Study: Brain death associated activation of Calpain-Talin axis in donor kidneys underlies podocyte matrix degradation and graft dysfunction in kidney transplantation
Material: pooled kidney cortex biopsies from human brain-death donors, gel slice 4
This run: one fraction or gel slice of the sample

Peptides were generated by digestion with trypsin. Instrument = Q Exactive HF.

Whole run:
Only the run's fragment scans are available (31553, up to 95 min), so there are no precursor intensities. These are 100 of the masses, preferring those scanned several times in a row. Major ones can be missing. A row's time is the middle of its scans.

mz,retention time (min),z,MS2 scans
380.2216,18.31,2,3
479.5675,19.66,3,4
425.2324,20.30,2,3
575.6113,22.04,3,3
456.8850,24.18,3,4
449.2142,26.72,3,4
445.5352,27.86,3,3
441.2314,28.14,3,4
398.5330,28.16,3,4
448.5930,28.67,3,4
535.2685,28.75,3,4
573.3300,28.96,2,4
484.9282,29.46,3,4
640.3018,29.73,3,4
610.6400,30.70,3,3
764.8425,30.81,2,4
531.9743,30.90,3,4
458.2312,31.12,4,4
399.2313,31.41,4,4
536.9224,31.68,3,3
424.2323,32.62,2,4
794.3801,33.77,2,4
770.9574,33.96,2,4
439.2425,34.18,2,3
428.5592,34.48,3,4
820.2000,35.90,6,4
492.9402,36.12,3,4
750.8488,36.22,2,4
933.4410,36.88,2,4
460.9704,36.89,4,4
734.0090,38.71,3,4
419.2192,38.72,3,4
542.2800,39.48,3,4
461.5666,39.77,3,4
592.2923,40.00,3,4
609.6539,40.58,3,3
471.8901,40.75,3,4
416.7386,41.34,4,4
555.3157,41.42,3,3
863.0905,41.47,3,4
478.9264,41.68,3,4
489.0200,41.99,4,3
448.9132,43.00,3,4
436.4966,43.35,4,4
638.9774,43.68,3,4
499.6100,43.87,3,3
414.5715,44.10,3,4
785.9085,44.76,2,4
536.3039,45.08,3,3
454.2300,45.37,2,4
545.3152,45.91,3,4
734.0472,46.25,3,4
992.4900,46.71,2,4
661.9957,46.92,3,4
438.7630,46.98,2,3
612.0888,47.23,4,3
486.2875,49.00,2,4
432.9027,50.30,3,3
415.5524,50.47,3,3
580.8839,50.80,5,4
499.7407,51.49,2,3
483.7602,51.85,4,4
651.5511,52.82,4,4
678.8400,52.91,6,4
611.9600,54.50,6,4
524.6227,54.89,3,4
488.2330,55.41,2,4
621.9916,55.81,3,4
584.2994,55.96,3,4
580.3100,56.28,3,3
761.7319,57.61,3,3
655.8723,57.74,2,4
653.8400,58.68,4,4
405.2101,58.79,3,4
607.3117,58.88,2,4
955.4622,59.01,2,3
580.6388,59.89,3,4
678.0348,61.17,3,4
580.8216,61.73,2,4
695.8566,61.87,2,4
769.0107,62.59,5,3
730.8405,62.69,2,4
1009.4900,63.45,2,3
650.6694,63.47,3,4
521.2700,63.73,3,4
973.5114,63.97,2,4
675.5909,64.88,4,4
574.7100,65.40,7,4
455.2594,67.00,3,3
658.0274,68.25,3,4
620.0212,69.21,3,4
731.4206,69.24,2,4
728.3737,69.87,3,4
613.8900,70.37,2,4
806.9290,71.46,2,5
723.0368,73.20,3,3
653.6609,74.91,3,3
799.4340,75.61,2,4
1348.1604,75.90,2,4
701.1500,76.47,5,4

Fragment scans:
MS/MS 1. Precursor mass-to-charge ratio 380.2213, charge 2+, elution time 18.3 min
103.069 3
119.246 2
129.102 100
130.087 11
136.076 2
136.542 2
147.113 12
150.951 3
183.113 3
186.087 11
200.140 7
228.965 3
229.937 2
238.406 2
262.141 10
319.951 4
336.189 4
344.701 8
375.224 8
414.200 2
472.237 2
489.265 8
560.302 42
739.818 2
Matched peaks:
ion	m/z
y1	147.11
y2	262.14
y3	375.22
y4	489.27
y5	560.30
y6²⁺	344.70
b2	200.14
y1-H2O	129.10
y1-NH3	130.09
y4-NH3	472.24
y6-NH3²⁺	336.19
b2-NH3	183.11
int AN	186.09
int ANLD	414.20
Top hit: AKANLDK, probability 0.99
From: Myosin-11 (MYH11, P35749)

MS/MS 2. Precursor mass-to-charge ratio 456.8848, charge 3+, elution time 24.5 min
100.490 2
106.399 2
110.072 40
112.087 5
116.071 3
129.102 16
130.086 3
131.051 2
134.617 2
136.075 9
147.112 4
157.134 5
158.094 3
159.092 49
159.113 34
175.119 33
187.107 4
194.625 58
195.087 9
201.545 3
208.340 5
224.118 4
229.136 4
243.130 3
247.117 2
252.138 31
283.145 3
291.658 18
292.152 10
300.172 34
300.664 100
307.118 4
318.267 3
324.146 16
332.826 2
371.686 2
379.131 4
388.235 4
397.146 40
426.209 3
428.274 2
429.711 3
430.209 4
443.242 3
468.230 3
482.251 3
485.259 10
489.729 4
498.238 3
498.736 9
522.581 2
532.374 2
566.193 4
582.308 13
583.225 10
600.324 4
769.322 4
Matched peaks:
ion	m/z
y1	175.12
y3	388.24
y3²⁺	194.63
y4²⁺	252.14
y5	600.32
y5²⁺	300.66
y8²⁺	430.21
y9²⁺	498.74
y9³⁺	332.83
b2	187.11
b7	769.32
y1-NH3	158.09
y4-H2O	485.26
y5-NH3²⁺	292.15
y9-H2O²⁺	489.73
a2	159.11
int HG	195.09
int WH	324.15
int HGSD	397.15
int PN[Deamidated]GR	426.21
imm H	110.07
imm R-NH3	112.09
imm W	159.09
Top hit: SVWHGSDPN[Deamidated]GRR, probability 0.98
From: Collagen alpha-1(XVIII) chain (COL18A1, P39060)

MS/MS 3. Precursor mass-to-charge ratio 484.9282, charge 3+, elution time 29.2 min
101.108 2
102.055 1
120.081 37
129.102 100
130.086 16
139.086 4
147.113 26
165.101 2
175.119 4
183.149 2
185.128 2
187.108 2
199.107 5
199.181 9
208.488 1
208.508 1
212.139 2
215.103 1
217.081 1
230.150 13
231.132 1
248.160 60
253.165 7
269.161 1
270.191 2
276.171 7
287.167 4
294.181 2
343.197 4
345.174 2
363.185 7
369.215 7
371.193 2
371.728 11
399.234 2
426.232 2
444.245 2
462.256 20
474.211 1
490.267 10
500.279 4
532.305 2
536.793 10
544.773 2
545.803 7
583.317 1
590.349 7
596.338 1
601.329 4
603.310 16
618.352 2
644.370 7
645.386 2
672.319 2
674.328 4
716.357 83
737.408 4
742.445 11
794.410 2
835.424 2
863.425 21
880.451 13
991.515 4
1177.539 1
Matched peaks:
ion	m/z
y1	147.11
y2	248.16
y3	363.19
y4	462.26
y5	590.35
y6	737.41
y6²⁺	369.22
b2	270.19
b3	399.23
b4	500.28
b5	601.33
b6	716.36
b7	863.43
b8	991.52
b9²⁺	545.80
b10²⁺	603.31
y1-H2O	129.10
y1-NH3	130.09
y2-H2O	230.15
y2-NH3	231.13
y3-H2O	345.17
y4-H2O	444.25
y5-NH3²⁺	287.17
y7-NH3	835.42
b2-NH3	253.17
b5-H2O	583.32
b9-H2O²⁺	536.79
int VD-CO	187.11
int VD	215.10
int TD	217.08
int FK	276.17
int KVD	343.20
int DFKV	490.27
imm K	101.11
imm E	102.06
imm F	120.08
Top hit: IRETTDFKVDTK, probability 0.99
From: Filamin-B (FLNB, O75369)

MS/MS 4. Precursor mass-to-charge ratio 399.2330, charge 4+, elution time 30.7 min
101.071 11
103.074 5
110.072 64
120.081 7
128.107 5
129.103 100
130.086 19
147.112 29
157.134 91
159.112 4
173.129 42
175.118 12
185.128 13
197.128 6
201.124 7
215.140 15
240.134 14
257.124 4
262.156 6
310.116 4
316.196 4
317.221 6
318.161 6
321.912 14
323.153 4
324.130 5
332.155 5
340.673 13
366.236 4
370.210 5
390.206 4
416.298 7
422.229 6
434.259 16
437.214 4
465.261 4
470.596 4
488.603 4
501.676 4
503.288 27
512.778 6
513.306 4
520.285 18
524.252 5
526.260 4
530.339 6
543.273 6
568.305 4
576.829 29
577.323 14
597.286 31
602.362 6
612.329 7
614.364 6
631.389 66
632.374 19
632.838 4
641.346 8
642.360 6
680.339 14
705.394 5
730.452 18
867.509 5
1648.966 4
Matched peaks:
ion	m/z
y1	147.11
y3	416.30
y4	530.34
y5	631.39
y5²⁺	316.20
y6	730.45
y7	867.51
y7²⁺	434.26
y9²⁺	520.29
y10²⁺	576.83
y11²⁺	641.35
y12²⁺	705.39
y12³⁺	470.60
b2	185.13
y1-H2O	129.10
y1-NH3	130.09
y4-NH3	513.31
y5-NH3	614.36
y10-NH3²⁺	568.31
y11-NH3²⁺	632.84
a2	157.13
int VT-CO	173.13
int VT	201.12
int GDH	310.12
imm H	110.07
Top hit: AIKELGDHVTNLRK, probability 0.99
From: Ferritin heavy chain (FTH1, P02794)

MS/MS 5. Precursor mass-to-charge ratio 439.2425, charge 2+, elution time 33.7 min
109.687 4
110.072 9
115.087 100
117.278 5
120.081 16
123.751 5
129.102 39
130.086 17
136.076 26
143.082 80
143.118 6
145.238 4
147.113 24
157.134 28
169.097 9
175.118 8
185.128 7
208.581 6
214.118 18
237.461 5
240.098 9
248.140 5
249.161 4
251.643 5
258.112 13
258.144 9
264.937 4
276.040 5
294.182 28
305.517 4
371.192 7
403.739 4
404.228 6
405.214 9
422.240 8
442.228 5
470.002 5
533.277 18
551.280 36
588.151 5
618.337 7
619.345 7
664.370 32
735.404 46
Matched peaks:
ion	m/z
y1	147.11
y2	294.18
y3	422.24
y4	551.28
y5	664.37
y6	735.40
b2	143.08
b3	214.12
y1-H2O	129.10
y1-NH3	130.09
y3-H2O	404.23
y3-NH3	405.21
y4-H2O	533.28
a2	115.09
int AL-CO	157.13
int AL	185.13
int LEQ	371.19
int ALEQ	442.23
imm F	120.08
Top hit: AAALEQFK, probability 0.99
From: NAD(P) transhydrogenase, mitochondrial (NNT, Q13423)

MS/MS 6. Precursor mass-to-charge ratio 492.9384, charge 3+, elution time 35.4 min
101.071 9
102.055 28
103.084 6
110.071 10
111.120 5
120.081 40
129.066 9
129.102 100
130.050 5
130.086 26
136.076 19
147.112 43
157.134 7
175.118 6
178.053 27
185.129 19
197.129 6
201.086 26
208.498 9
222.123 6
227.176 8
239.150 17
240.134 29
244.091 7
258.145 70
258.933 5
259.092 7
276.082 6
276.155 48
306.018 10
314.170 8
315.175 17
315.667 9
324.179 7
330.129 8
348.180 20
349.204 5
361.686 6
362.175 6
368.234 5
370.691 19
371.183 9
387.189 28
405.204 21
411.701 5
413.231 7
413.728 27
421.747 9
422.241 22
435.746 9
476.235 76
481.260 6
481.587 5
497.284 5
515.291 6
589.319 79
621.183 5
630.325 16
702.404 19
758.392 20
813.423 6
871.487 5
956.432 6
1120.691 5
Matched peaks:
ion	m/z
y1	147.11
y2	276.16
y4	476.24
y5	589.32
y6	702.40
b5²⁺	324.18
y1-H2O	129.10
y1-NH3	130.09
y2-H2O	258.15
y3-H2O	387.19
b2-H2O	239.15
b2-NH3	240.13
b2-H2O²⁺	120.08
b3-NH3	368.23
b4-NH3	515.29
b5-NH3	630.33
b5-H2O²⁺	315.18
b5-NH3²⁺	315.67
b6-NH3	758.39
b7-H2O²⁺	435.75
a1	101.07
int LA-CO	157.13
int LA	185.13
int AE	201.09
int LL	227.18
int DQ	244.09
int EE	259.09
int LAE	314.17
int AEE	330.13
imm E	102.06
Top hit: QKKFDQLLAEEK, probability 0.99
From: Myosin-9 (MYH9, P35579) (or a close relative)

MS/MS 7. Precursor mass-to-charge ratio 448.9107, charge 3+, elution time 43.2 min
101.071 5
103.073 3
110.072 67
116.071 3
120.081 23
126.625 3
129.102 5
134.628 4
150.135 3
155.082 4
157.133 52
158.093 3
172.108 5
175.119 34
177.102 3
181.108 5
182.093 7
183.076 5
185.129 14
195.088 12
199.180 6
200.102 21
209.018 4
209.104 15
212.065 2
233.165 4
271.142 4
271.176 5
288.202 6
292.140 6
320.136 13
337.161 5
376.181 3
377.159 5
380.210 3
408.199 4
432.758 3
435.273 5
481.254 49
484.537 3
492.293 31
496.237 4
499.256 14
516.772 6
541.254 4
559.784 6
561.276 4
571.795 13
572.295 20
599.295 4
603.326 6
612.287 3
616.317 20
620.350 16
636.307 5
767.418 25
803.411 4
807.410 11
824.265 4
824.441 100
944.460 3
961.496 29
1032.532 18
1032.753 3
Matched peaks:
ion	m/z
y1	175.12
y2	288.20
y3	435.27
y4	492.29
y5	620.35
y6	767.42
y7	824.44
y8	961.50
y8²⁺	481.25
y9	1032.53
y9²⁺	516.77
y11²⁺	616.32
b2	185.13
y1-NH3	158.09
y2-NH3	271.18
y5-NH3	603.33
y7-NH3	807.41
y8-NH3	944.46
y10-NH3²⁺	572.30
b6-NH3	561.28
a2	157.13
int AQ-CO	172.11
int AH-CO	181.11
int HG	195.09
int AQ	200.10
int AH	209.10
int AQA	271.14
int QAH	337.16
int AQAH	408.20
imm Q	101.07
imm H	110.07
imm F	120.08
Top hit: LAQAHGFQGFLR, probability 0.99
From: Spectrin beta chain, non-erythrocytic 2 (SPTBN2, O15020)

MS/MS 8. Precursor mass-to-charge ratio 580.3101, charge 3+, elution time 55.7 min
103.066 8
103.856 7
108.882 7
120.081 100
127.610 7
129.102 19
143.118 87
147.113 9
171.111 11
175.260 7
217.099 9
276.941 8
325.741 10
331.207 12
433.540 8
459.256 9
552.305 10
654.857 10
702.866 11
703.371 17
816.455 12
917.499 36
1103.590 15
Matched peaks:
ion	m/z
y3	331.21
y6	703.37
y7	816.46
y8	917.50
y8²⁺	459.26
y10	1103.59
y10²⁺	552.31
b2	171.11
y13-NH3²⁺	702.87
a2	143.12
imm F	120.08
Top hit: GIFNGFSVTLKEDGVR, probability 0.90
From: Solute carrier family 25 member 3 (SLC25A3, Q00325)

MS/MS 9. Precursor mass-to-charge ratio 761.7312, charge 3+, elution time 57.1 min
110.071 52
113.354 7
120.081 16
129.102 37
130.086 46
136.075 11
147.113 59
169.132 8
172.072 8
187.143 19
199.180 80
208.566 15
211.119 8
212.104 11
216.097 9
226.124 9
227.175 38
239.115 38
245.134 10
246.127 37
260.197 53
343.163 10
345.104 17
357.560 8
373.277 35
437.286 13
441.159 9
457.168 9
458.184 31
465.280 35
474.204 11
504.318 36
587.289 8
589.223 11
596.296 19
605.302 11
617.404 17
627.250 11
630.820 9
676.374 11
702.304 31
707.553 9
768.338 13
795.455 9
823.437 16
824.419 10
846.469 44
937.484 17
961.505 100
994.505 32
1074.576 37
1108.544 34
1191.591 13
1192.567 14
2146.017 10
Matched peaks:
ion	m/z
y1	147.11
y2	260.20
y3	373.28
y3²⁺	187.14
y4	504.32
y5	617.40
y7	846.47
y8	961.51
y9	1074.58
b2	227.18
b4	465.28
b6	676.37
b7	823.44
b8	937.48
b9	994.51
b10	1108.54
b11²⁺	605.30
y1-H2O	129.10
y1-NH3	130.09
b11-H2O	1191.59
b11-NH3	1192.57
b11-H2O²⁺	596.30
a2	199.18
a4	437.29
int NG	172.07
int TH-CO	211.12
int PN	212.10
int NT	216.10
int TH	239.12
int DND	345.10
int LDND	458.18
imm H	110.07
imm F	120.08
Top hit: IITHPNFNGNTLDNDIMLIK, probability 0.99
From: Trypsin (P00761, Sus scrofa), a common contaminant

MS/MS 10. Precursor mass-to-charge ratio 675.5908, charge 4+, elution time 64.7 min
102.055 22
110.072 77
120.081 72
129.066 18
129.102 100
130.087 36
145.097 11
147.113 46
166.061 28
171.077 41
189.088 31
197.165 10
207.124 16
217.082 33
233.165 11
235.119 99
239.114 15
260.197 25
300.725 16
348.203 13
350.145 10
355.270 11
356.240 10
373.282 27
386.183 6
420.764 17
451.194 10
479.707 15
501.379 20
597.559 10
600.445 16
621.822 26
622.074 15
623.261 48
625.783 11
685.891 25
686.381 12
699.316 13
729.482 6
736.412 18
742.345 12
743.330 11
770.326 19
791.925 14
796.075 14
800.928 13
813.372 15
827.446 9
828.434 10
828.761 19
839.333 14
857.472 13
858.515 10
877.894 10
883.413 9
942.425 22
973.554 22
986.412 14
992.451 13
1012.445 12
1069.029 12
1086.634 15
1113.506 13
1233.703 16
Matched peaks:
ion	m/z
y1	147.11
y2	260.20
y3	373.28
y4	501.38
y5	600.45
y5²⁺	300.73
y6	729.48
y7	858.52
y8	973.55
y9	1086.63
y10	1233.70
y11²⁺	685.89
y12²⁺	736.41
y13²⁺	800.93
y14²⁺	857.47
y19³⁺	796.08
y20³⁺	828.43
b2	217.08
b4	451.19
b7	839.33
b8	986.41
y1-H2O	129.10
y1-NH3	130.09
y3-H2O	355.27
y6-H2O²⁺	356.24
y7-H2O²⁺	420.76
y13-H2O²⁺	791.93
a2	189.09
int PH-CO	207.12
int PH	235.12
int TH	239.11
int PHL	348.20
int DPH	350.15
int THF	386.18
int PHLC[Carbamidomethyl]D	623.26
int PHLC[Carbamidomethyl]DF	770.33
imm E	102.06
imm H	110.07
imm F	120.08
y20³⁺+i	828.76
Top hit: TDPHLC[Carbamidomethyl]DFLETHFLDEEVKLIK, probability 0.99
From: Ferritin light chain (FTL, P02792)

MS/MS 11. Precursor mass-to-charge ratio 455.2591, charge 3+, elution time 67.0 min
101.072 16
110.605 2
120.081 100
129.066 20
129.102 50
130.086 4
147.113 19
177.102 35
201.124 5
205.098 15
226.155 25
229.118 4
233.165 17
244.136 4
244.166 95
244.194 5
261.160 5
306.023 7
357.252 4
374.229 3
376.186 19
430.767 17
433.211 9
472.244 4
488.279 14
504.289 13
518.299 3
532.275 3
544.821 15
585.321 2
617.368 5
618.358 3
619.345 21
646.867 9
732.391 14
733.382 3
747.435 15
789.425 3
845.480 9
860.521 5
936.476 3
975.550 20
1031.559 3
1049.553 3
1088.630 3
Matched peaks:
ion	m/z
y1	147.11
y2	244.17
y3	357.25
y5	619.35
y6	747.44
y6²⁺	374.23
y7	860.52
y7²⁺	430.77
y8	975.55
y8²⁺	488.28
y9	1088.63
y9²⁺	544.82
y10²⁺	618.36
y11²⁺	646.87
b2	129.07
y1-H2O	129.10
y1-NH3	130.09
y2-H2O	226.16
a2	101.07
int GF-CO	177.10
int LD-CO	201.12
int GF	205.10
int LD	229.12
int FL-CO	233.17
int FL	261.16
int FLD	376.19
int GFLD	433.21
imm F	120.08
Top hit: AGFLDLKDFLPK, probability 0.99
From: Talin-1 (TLN1, Q9Y490)

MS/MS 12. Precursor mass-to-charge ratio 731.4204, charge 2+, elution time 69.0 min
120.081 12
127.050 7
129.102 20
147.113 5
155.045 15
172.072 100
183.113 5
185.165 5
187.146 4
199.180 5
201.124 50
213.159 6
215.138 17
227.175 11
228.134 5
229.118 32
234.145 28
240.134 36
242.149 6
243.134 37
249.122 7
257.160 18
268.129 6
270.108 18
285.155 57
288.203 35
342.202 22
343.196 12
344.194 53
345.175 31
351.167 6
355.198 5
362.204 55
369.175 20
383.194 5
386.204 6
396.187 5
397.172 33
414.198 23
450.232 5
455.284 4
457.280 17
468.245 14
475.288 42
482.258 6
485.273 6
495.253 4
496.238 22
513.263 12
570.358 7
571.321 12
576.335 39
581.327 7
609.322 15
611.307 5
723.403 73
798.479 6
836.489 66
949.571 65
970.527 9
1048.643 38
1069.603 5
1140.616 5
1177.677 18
Matched peaks:
ion	m/z
y1	147.11
y2	234.15
y3	362.20
y4	475.29
y5	576.34
y6	723.40
y7	836.49
y8	949.57
y9	1048.64
y10	1177.68
b2	172.07
b3	285.16
b4	414.20
b5	513.26
y1-H2O	129.10
y3-H2O	344.19
y3-NH3	345.18
y4-H2O	457.28
b2-NH3	155.05
b3-NH3	268.13
b4-H2O	396.19
b4-NH3	397.17
b5-H2O	495.25
b5-NH3	496.24
b6-NH3	609.32
b9-NH3	970.53
a3	257.16
a4	386.20
a5	485.27
int VL-CO	185.17
int TI-CO	187.15
int LL-CO	199.18
int EV-CO	201.12
int VL	213.16
int TI	215.14
int LL	227.18
int NL	228.13
int EV	229.12
int IQ	242.15
int LE	243.13
int FT	249.12
int LEV	342.20
int TIQ	343.20
int LEVL	455.28
imm F	120.08
Top hit: GNLEVLLFTIQSK, probability 0.99
From: Spectrin beta chain, non-erythrocytic 1 (SPTBN1, Q01082) (or a close relative)

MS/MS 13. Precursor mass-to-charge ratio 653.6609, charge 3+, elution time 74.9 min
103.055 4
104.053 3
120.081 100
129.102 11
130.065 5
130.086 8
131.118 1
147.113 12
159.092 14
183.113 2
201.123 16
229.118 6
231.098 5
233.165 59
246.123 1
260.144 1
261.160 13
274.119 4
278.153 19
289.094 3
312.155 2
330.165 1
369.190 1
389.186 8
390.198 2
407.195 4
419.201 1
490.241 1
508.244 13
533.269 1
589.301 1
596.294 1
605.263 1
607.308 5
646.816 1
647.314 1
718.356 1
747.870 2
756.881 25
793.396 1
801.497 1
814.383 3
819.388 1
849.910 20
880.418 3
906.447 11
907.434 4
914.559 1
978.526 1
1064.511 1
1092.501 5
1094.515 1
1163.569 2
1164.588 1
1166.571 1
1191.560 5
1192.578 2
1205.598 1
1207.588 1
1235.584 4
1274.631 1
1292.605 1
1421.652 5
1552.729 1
Matched peaks:
ion	m/z
y1	147.11
y2	278.15
y3	407.20
y4	508.24
y5	607.31
y6	793.40
y7	880.42
y12²⁺	756.88
y13²⁺	814.38
y14²⁺	849.91
y15²⁺	906.45
b2	261.16
b10	1166.57
y1-H2O	129.10
y1-NH3	130.09
y2-H2O	260.14
y3-H2O	389.19
y4-H2O	490.24
y5-H2O	589.30
y10-H2O	1191.56
y10-NH3	1192.58
y10-H2O²⁺	596.29
y12-H2O²⁺	747.87
a2	233.17
int VT-H2O	183.11
int VT	201.12
int DL	229.12
int TE	231.10
int SW-CO	246.12
int SW	274.12
int DLT-H2O	312.16
int DLT	330.17
int DFR	419.20
imm M	104.05
imm F	120.08
imm W	159.09
Top hit: FLADFRDLTSWVTEMK, probability 0.99
From: Spectrin alpha chain, non-erythrocytic 1 (SPTAN1, Q13813)

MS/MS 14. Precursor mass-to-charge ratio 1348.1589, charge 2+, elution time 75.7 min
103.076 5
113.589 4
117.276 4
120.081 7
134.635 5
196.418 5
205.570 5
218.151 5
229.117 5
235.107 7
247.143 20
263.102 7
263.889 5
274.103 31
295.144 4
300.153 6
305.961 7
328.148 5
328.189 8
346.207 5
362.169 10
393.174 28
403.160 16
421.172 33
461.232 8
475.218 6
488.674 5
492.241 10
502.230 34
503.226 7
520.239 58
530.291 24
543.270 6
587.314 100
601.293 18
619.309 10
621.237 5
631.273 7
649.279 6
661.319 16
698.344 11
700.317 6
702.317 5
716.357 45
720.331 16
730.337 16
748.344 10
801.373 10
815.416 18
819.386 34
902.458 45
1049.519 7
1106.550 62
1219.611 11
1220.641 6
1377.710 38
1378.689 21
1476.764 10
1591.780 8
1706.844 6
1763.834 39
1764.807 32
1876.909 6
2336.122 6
Matched peaks:
ion	m/z
y2	218.15
y3	346.21
y5	530.29
y6	587.31
y7	716.36
y8	815.42
y9	902.46
y10	1049.52
y11	1106.55
y12	1219.61
y14	1377.71
y15	1476.76
y16	1591.78
y17	1706.84
y18	1763.83
y19	1876.91
b3	274.10
b4	421.17
b5	520.24
b6	619.31
b7	748.34
b8	819.39
y7-H2O	698.34
b4-H2O	403.16
b5-H2O	502.23
b6-H2O	601.29
b7-H2O	730.34
b8-H2O	801.37
a4	393.17
a5	492.24
int VE	229.12
int FS	235.11
int FV	247.14
int DF	263.10
int VEA	300.15
int DFV	362.17
imm F	120.08
Top hit: SADFVVEAIGDDVGTLGFSVEGPSQAK, probability 0.99
From: Filamin-A (FLNA, P21333)

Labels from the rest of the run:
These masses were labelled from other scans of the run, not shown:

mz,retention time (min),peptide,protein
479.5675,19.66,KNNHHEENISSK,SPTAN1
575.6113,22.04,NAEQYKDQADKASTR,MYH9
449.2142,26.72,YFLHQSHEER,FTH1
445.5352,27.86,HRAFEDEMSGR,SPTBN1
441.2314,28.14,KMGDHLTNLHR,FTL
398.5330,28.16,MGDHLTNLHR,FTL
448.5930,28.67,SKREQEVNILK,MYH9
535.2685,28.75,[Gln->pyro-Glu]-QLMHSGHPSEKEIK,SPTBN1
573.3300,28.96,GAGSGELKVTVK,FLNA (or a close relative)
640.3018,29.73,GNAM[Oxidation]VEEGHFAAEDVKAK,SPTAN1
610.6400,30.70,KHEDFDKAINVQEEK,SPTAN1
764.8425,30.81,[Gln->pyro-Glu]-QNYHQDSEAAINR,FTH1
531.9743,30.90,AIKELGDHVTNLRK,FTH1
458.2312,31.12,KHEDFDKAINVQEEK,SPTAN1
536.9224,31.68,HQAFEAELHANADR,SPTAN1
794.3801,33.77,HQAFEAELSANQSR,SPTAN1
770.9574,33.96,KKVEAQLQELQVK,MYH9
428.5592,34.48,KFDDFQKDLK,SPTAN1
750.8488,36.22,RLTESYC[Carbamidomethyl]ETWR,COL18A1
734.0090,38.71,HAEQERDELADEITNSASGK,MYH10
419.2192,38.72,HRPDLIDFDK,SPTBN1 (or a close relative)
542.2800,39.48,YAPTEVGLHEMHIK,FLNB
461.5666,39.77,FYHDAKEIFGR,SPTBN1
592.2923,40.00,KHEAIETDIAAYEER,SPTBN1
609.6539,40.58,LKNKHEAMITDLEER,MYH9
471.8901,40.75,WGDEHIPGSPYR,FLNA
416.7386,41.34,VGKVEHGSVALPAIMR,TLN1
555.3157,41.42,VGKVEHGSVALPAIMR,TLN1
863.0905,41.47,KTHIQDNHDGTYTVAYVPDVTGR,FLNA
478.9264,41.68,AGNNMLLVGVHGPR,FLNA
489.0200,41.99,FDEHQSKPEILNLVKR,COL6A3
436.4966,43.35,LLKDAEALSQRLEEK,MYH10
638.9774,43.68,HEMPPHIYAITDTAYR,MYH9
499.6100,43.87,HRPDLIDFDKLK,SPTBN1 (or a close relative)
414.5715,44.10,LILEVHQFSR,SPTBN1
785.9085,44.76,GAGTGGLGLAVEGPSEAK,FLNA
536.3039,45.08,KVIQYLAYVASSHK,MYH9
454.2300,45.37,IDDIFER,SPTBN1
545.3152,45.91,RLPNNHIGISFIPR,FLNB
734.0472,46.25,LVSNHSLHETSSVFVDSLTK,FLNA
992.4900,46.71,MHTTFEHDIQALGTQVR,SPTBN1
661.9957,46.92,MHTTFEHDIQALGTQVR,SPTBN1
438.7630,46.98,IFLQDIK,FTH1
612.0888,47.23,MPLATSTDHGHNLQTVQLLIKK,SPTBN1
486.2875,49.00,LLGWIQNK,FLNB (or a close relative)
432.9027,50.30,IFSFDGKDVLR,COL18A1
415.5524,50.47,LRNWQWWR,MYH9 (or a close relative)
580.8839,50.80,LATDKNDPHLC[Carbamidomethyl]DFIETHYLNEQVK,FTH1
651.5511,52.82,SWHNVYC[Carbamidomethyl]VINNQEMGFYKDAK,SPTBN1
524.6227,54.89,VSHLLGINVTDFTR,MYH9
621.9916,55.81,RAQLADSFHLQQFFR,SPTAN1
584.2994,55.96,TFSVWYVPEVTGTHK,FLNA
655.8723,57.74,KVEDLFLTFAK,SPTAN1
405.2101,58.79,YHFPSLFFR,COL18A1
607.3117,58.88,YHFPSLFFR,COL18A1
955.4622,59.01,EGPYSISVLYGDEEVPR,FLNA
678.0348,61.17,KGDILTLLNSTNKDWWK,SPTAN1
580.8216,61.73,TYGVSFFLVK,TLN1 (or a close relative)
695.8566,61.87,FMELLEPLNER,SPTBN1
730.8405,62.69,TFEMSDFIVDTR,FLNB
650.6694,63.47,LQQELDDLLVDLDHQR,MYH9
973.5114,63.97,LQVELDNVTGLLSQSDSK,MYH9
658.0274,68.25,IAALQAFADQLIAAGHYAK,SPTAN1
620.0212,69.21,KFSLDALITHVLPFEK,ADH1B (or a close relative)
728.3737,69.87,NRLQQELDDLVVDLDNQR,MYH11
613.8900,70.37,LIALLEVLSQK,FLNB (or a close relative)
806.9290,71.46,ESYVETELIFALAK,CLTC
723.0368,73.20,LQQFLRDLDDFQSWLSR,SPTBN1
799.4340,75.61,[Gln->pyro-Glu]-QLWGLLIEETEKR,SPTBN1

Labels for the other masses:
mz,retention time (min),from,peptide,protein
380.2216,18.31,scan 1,AKANLDK,MYH11
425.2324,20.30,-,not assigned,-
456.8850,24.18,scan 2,SVWHGSDPN[Deamidated]GRR,COL18A1
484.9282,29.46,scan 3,IRETTDFKVDTK,FLNB
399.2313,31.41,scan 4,AIKELGDHVTNLRK,FTH1
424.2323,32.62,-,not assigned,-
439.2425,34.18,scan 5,AAALEQFK,NNT
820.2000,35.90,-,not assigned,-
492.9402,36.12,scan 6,QKKFDQLLAEEK,MYH9 (or a close relative)
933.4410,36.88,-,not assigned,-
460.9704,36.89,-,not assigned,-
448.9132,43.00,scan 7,LAQAHGFQGFLR,SPTBN2
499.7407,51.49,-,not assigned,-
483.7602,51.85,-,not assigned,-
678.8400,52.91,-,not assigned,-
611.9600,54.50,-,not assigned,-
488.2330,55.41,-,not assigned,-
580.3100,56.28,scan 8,GIFNGFSVTLKEDGVR,SLC25A3
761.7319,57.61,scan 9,IITHPNFNGNTLDNDIMLIK,"Trypsin (P00761) of Sus scrofa, a contaminant"
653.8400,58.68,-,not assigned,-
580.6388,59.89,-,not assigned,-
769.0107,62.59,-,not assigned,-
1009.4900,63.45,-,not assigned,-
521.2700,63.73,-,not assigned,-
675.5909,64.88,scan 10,TDPHLC[Carbamidomethyl]DFLETHFLDEEVKLIK,FTL
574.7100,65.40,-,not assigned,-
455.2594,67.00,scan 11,AGFLDLKDFLPK,TLN1
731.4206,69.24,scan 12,GNLEVLLFTIQSK,SPTBN1 (or a close relative)
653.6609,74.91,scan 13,FLADFRDLTSWVTEMK,SPTAN1
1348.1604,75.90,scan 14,SADFVVEAIGDDVGTLGFSVEGPSQAK,FLNA
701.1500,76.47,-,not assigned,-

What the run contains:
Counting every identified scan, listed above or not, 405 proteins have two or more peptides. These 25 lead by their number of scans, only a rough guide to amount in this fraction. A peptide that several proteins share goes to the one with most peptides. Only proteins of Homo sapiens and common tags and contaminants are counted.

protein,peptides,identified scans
"Myosin-9 (MYH9, P35579)",231,541
"Spectrin beta chain, non-erythrocytic 1 (SPTBN1, Q01082)",240,535
"Spectrin alpha chain, non-erythrocytic 1 (SPTAN1, Q13813)",254,519
"Filamin-A (FLNA, P21333)",162,370
"Filamin-B (FLNB, O75369)",173,336
"Talin-1 (TLN1, Q9Y490)",183,309
"Myosin-10 (MYH10, P35580)",135,218
"Myosin-11 (MYH11, P35749)",116,172
"Collagen alpha-3(VI) chain (COL6A3, P12111)",97,127
"Nuclear mitotic apparatus protein 1 (NUMA1, Q14980)",98,121
"Clathrin heavy chain 1 (CLTC, Q00610)",83,119
"Cytoplasmic dynein 1 heavy chain 1 (DYNC1H1, Q14204)",91,106
"Plectin (PLEC, Q15149)",90,96
"Collagen alpha-1(XVIII) chain (COL18A1, P39060)",33,92
"Ferritin light chain (FTL, P02792)",18,86
"Desmoplakin (DSP, P15924)",78,81
"Spectrin beta chain, non-erythrocytic 2 (SPTBN2, O15020)",63,71
"Ferritin heavy chain (FTH1, P02794)",14,71
"Basement membrane-specific heparan sulfate proteoglycan core protein (HSPG2, P98160)",61,70
"Neuroblast differentiation-associated protein AHNAK (AHNAK, Q09666)",62,67
"NAD(P) transhydrogenase, mitochondrial (NNT, Q13423)",43,64
"Stalled ribosome sensor GCN1 (GCN1, Q92616)",58,62
"Talin-2 (TLN2, Q9Y4G6)",48,58
"Nestin (NES, P48681)",47,56
"DNA-dependent protein kinase catalytic subunit (PRKDC, P78527)",53,54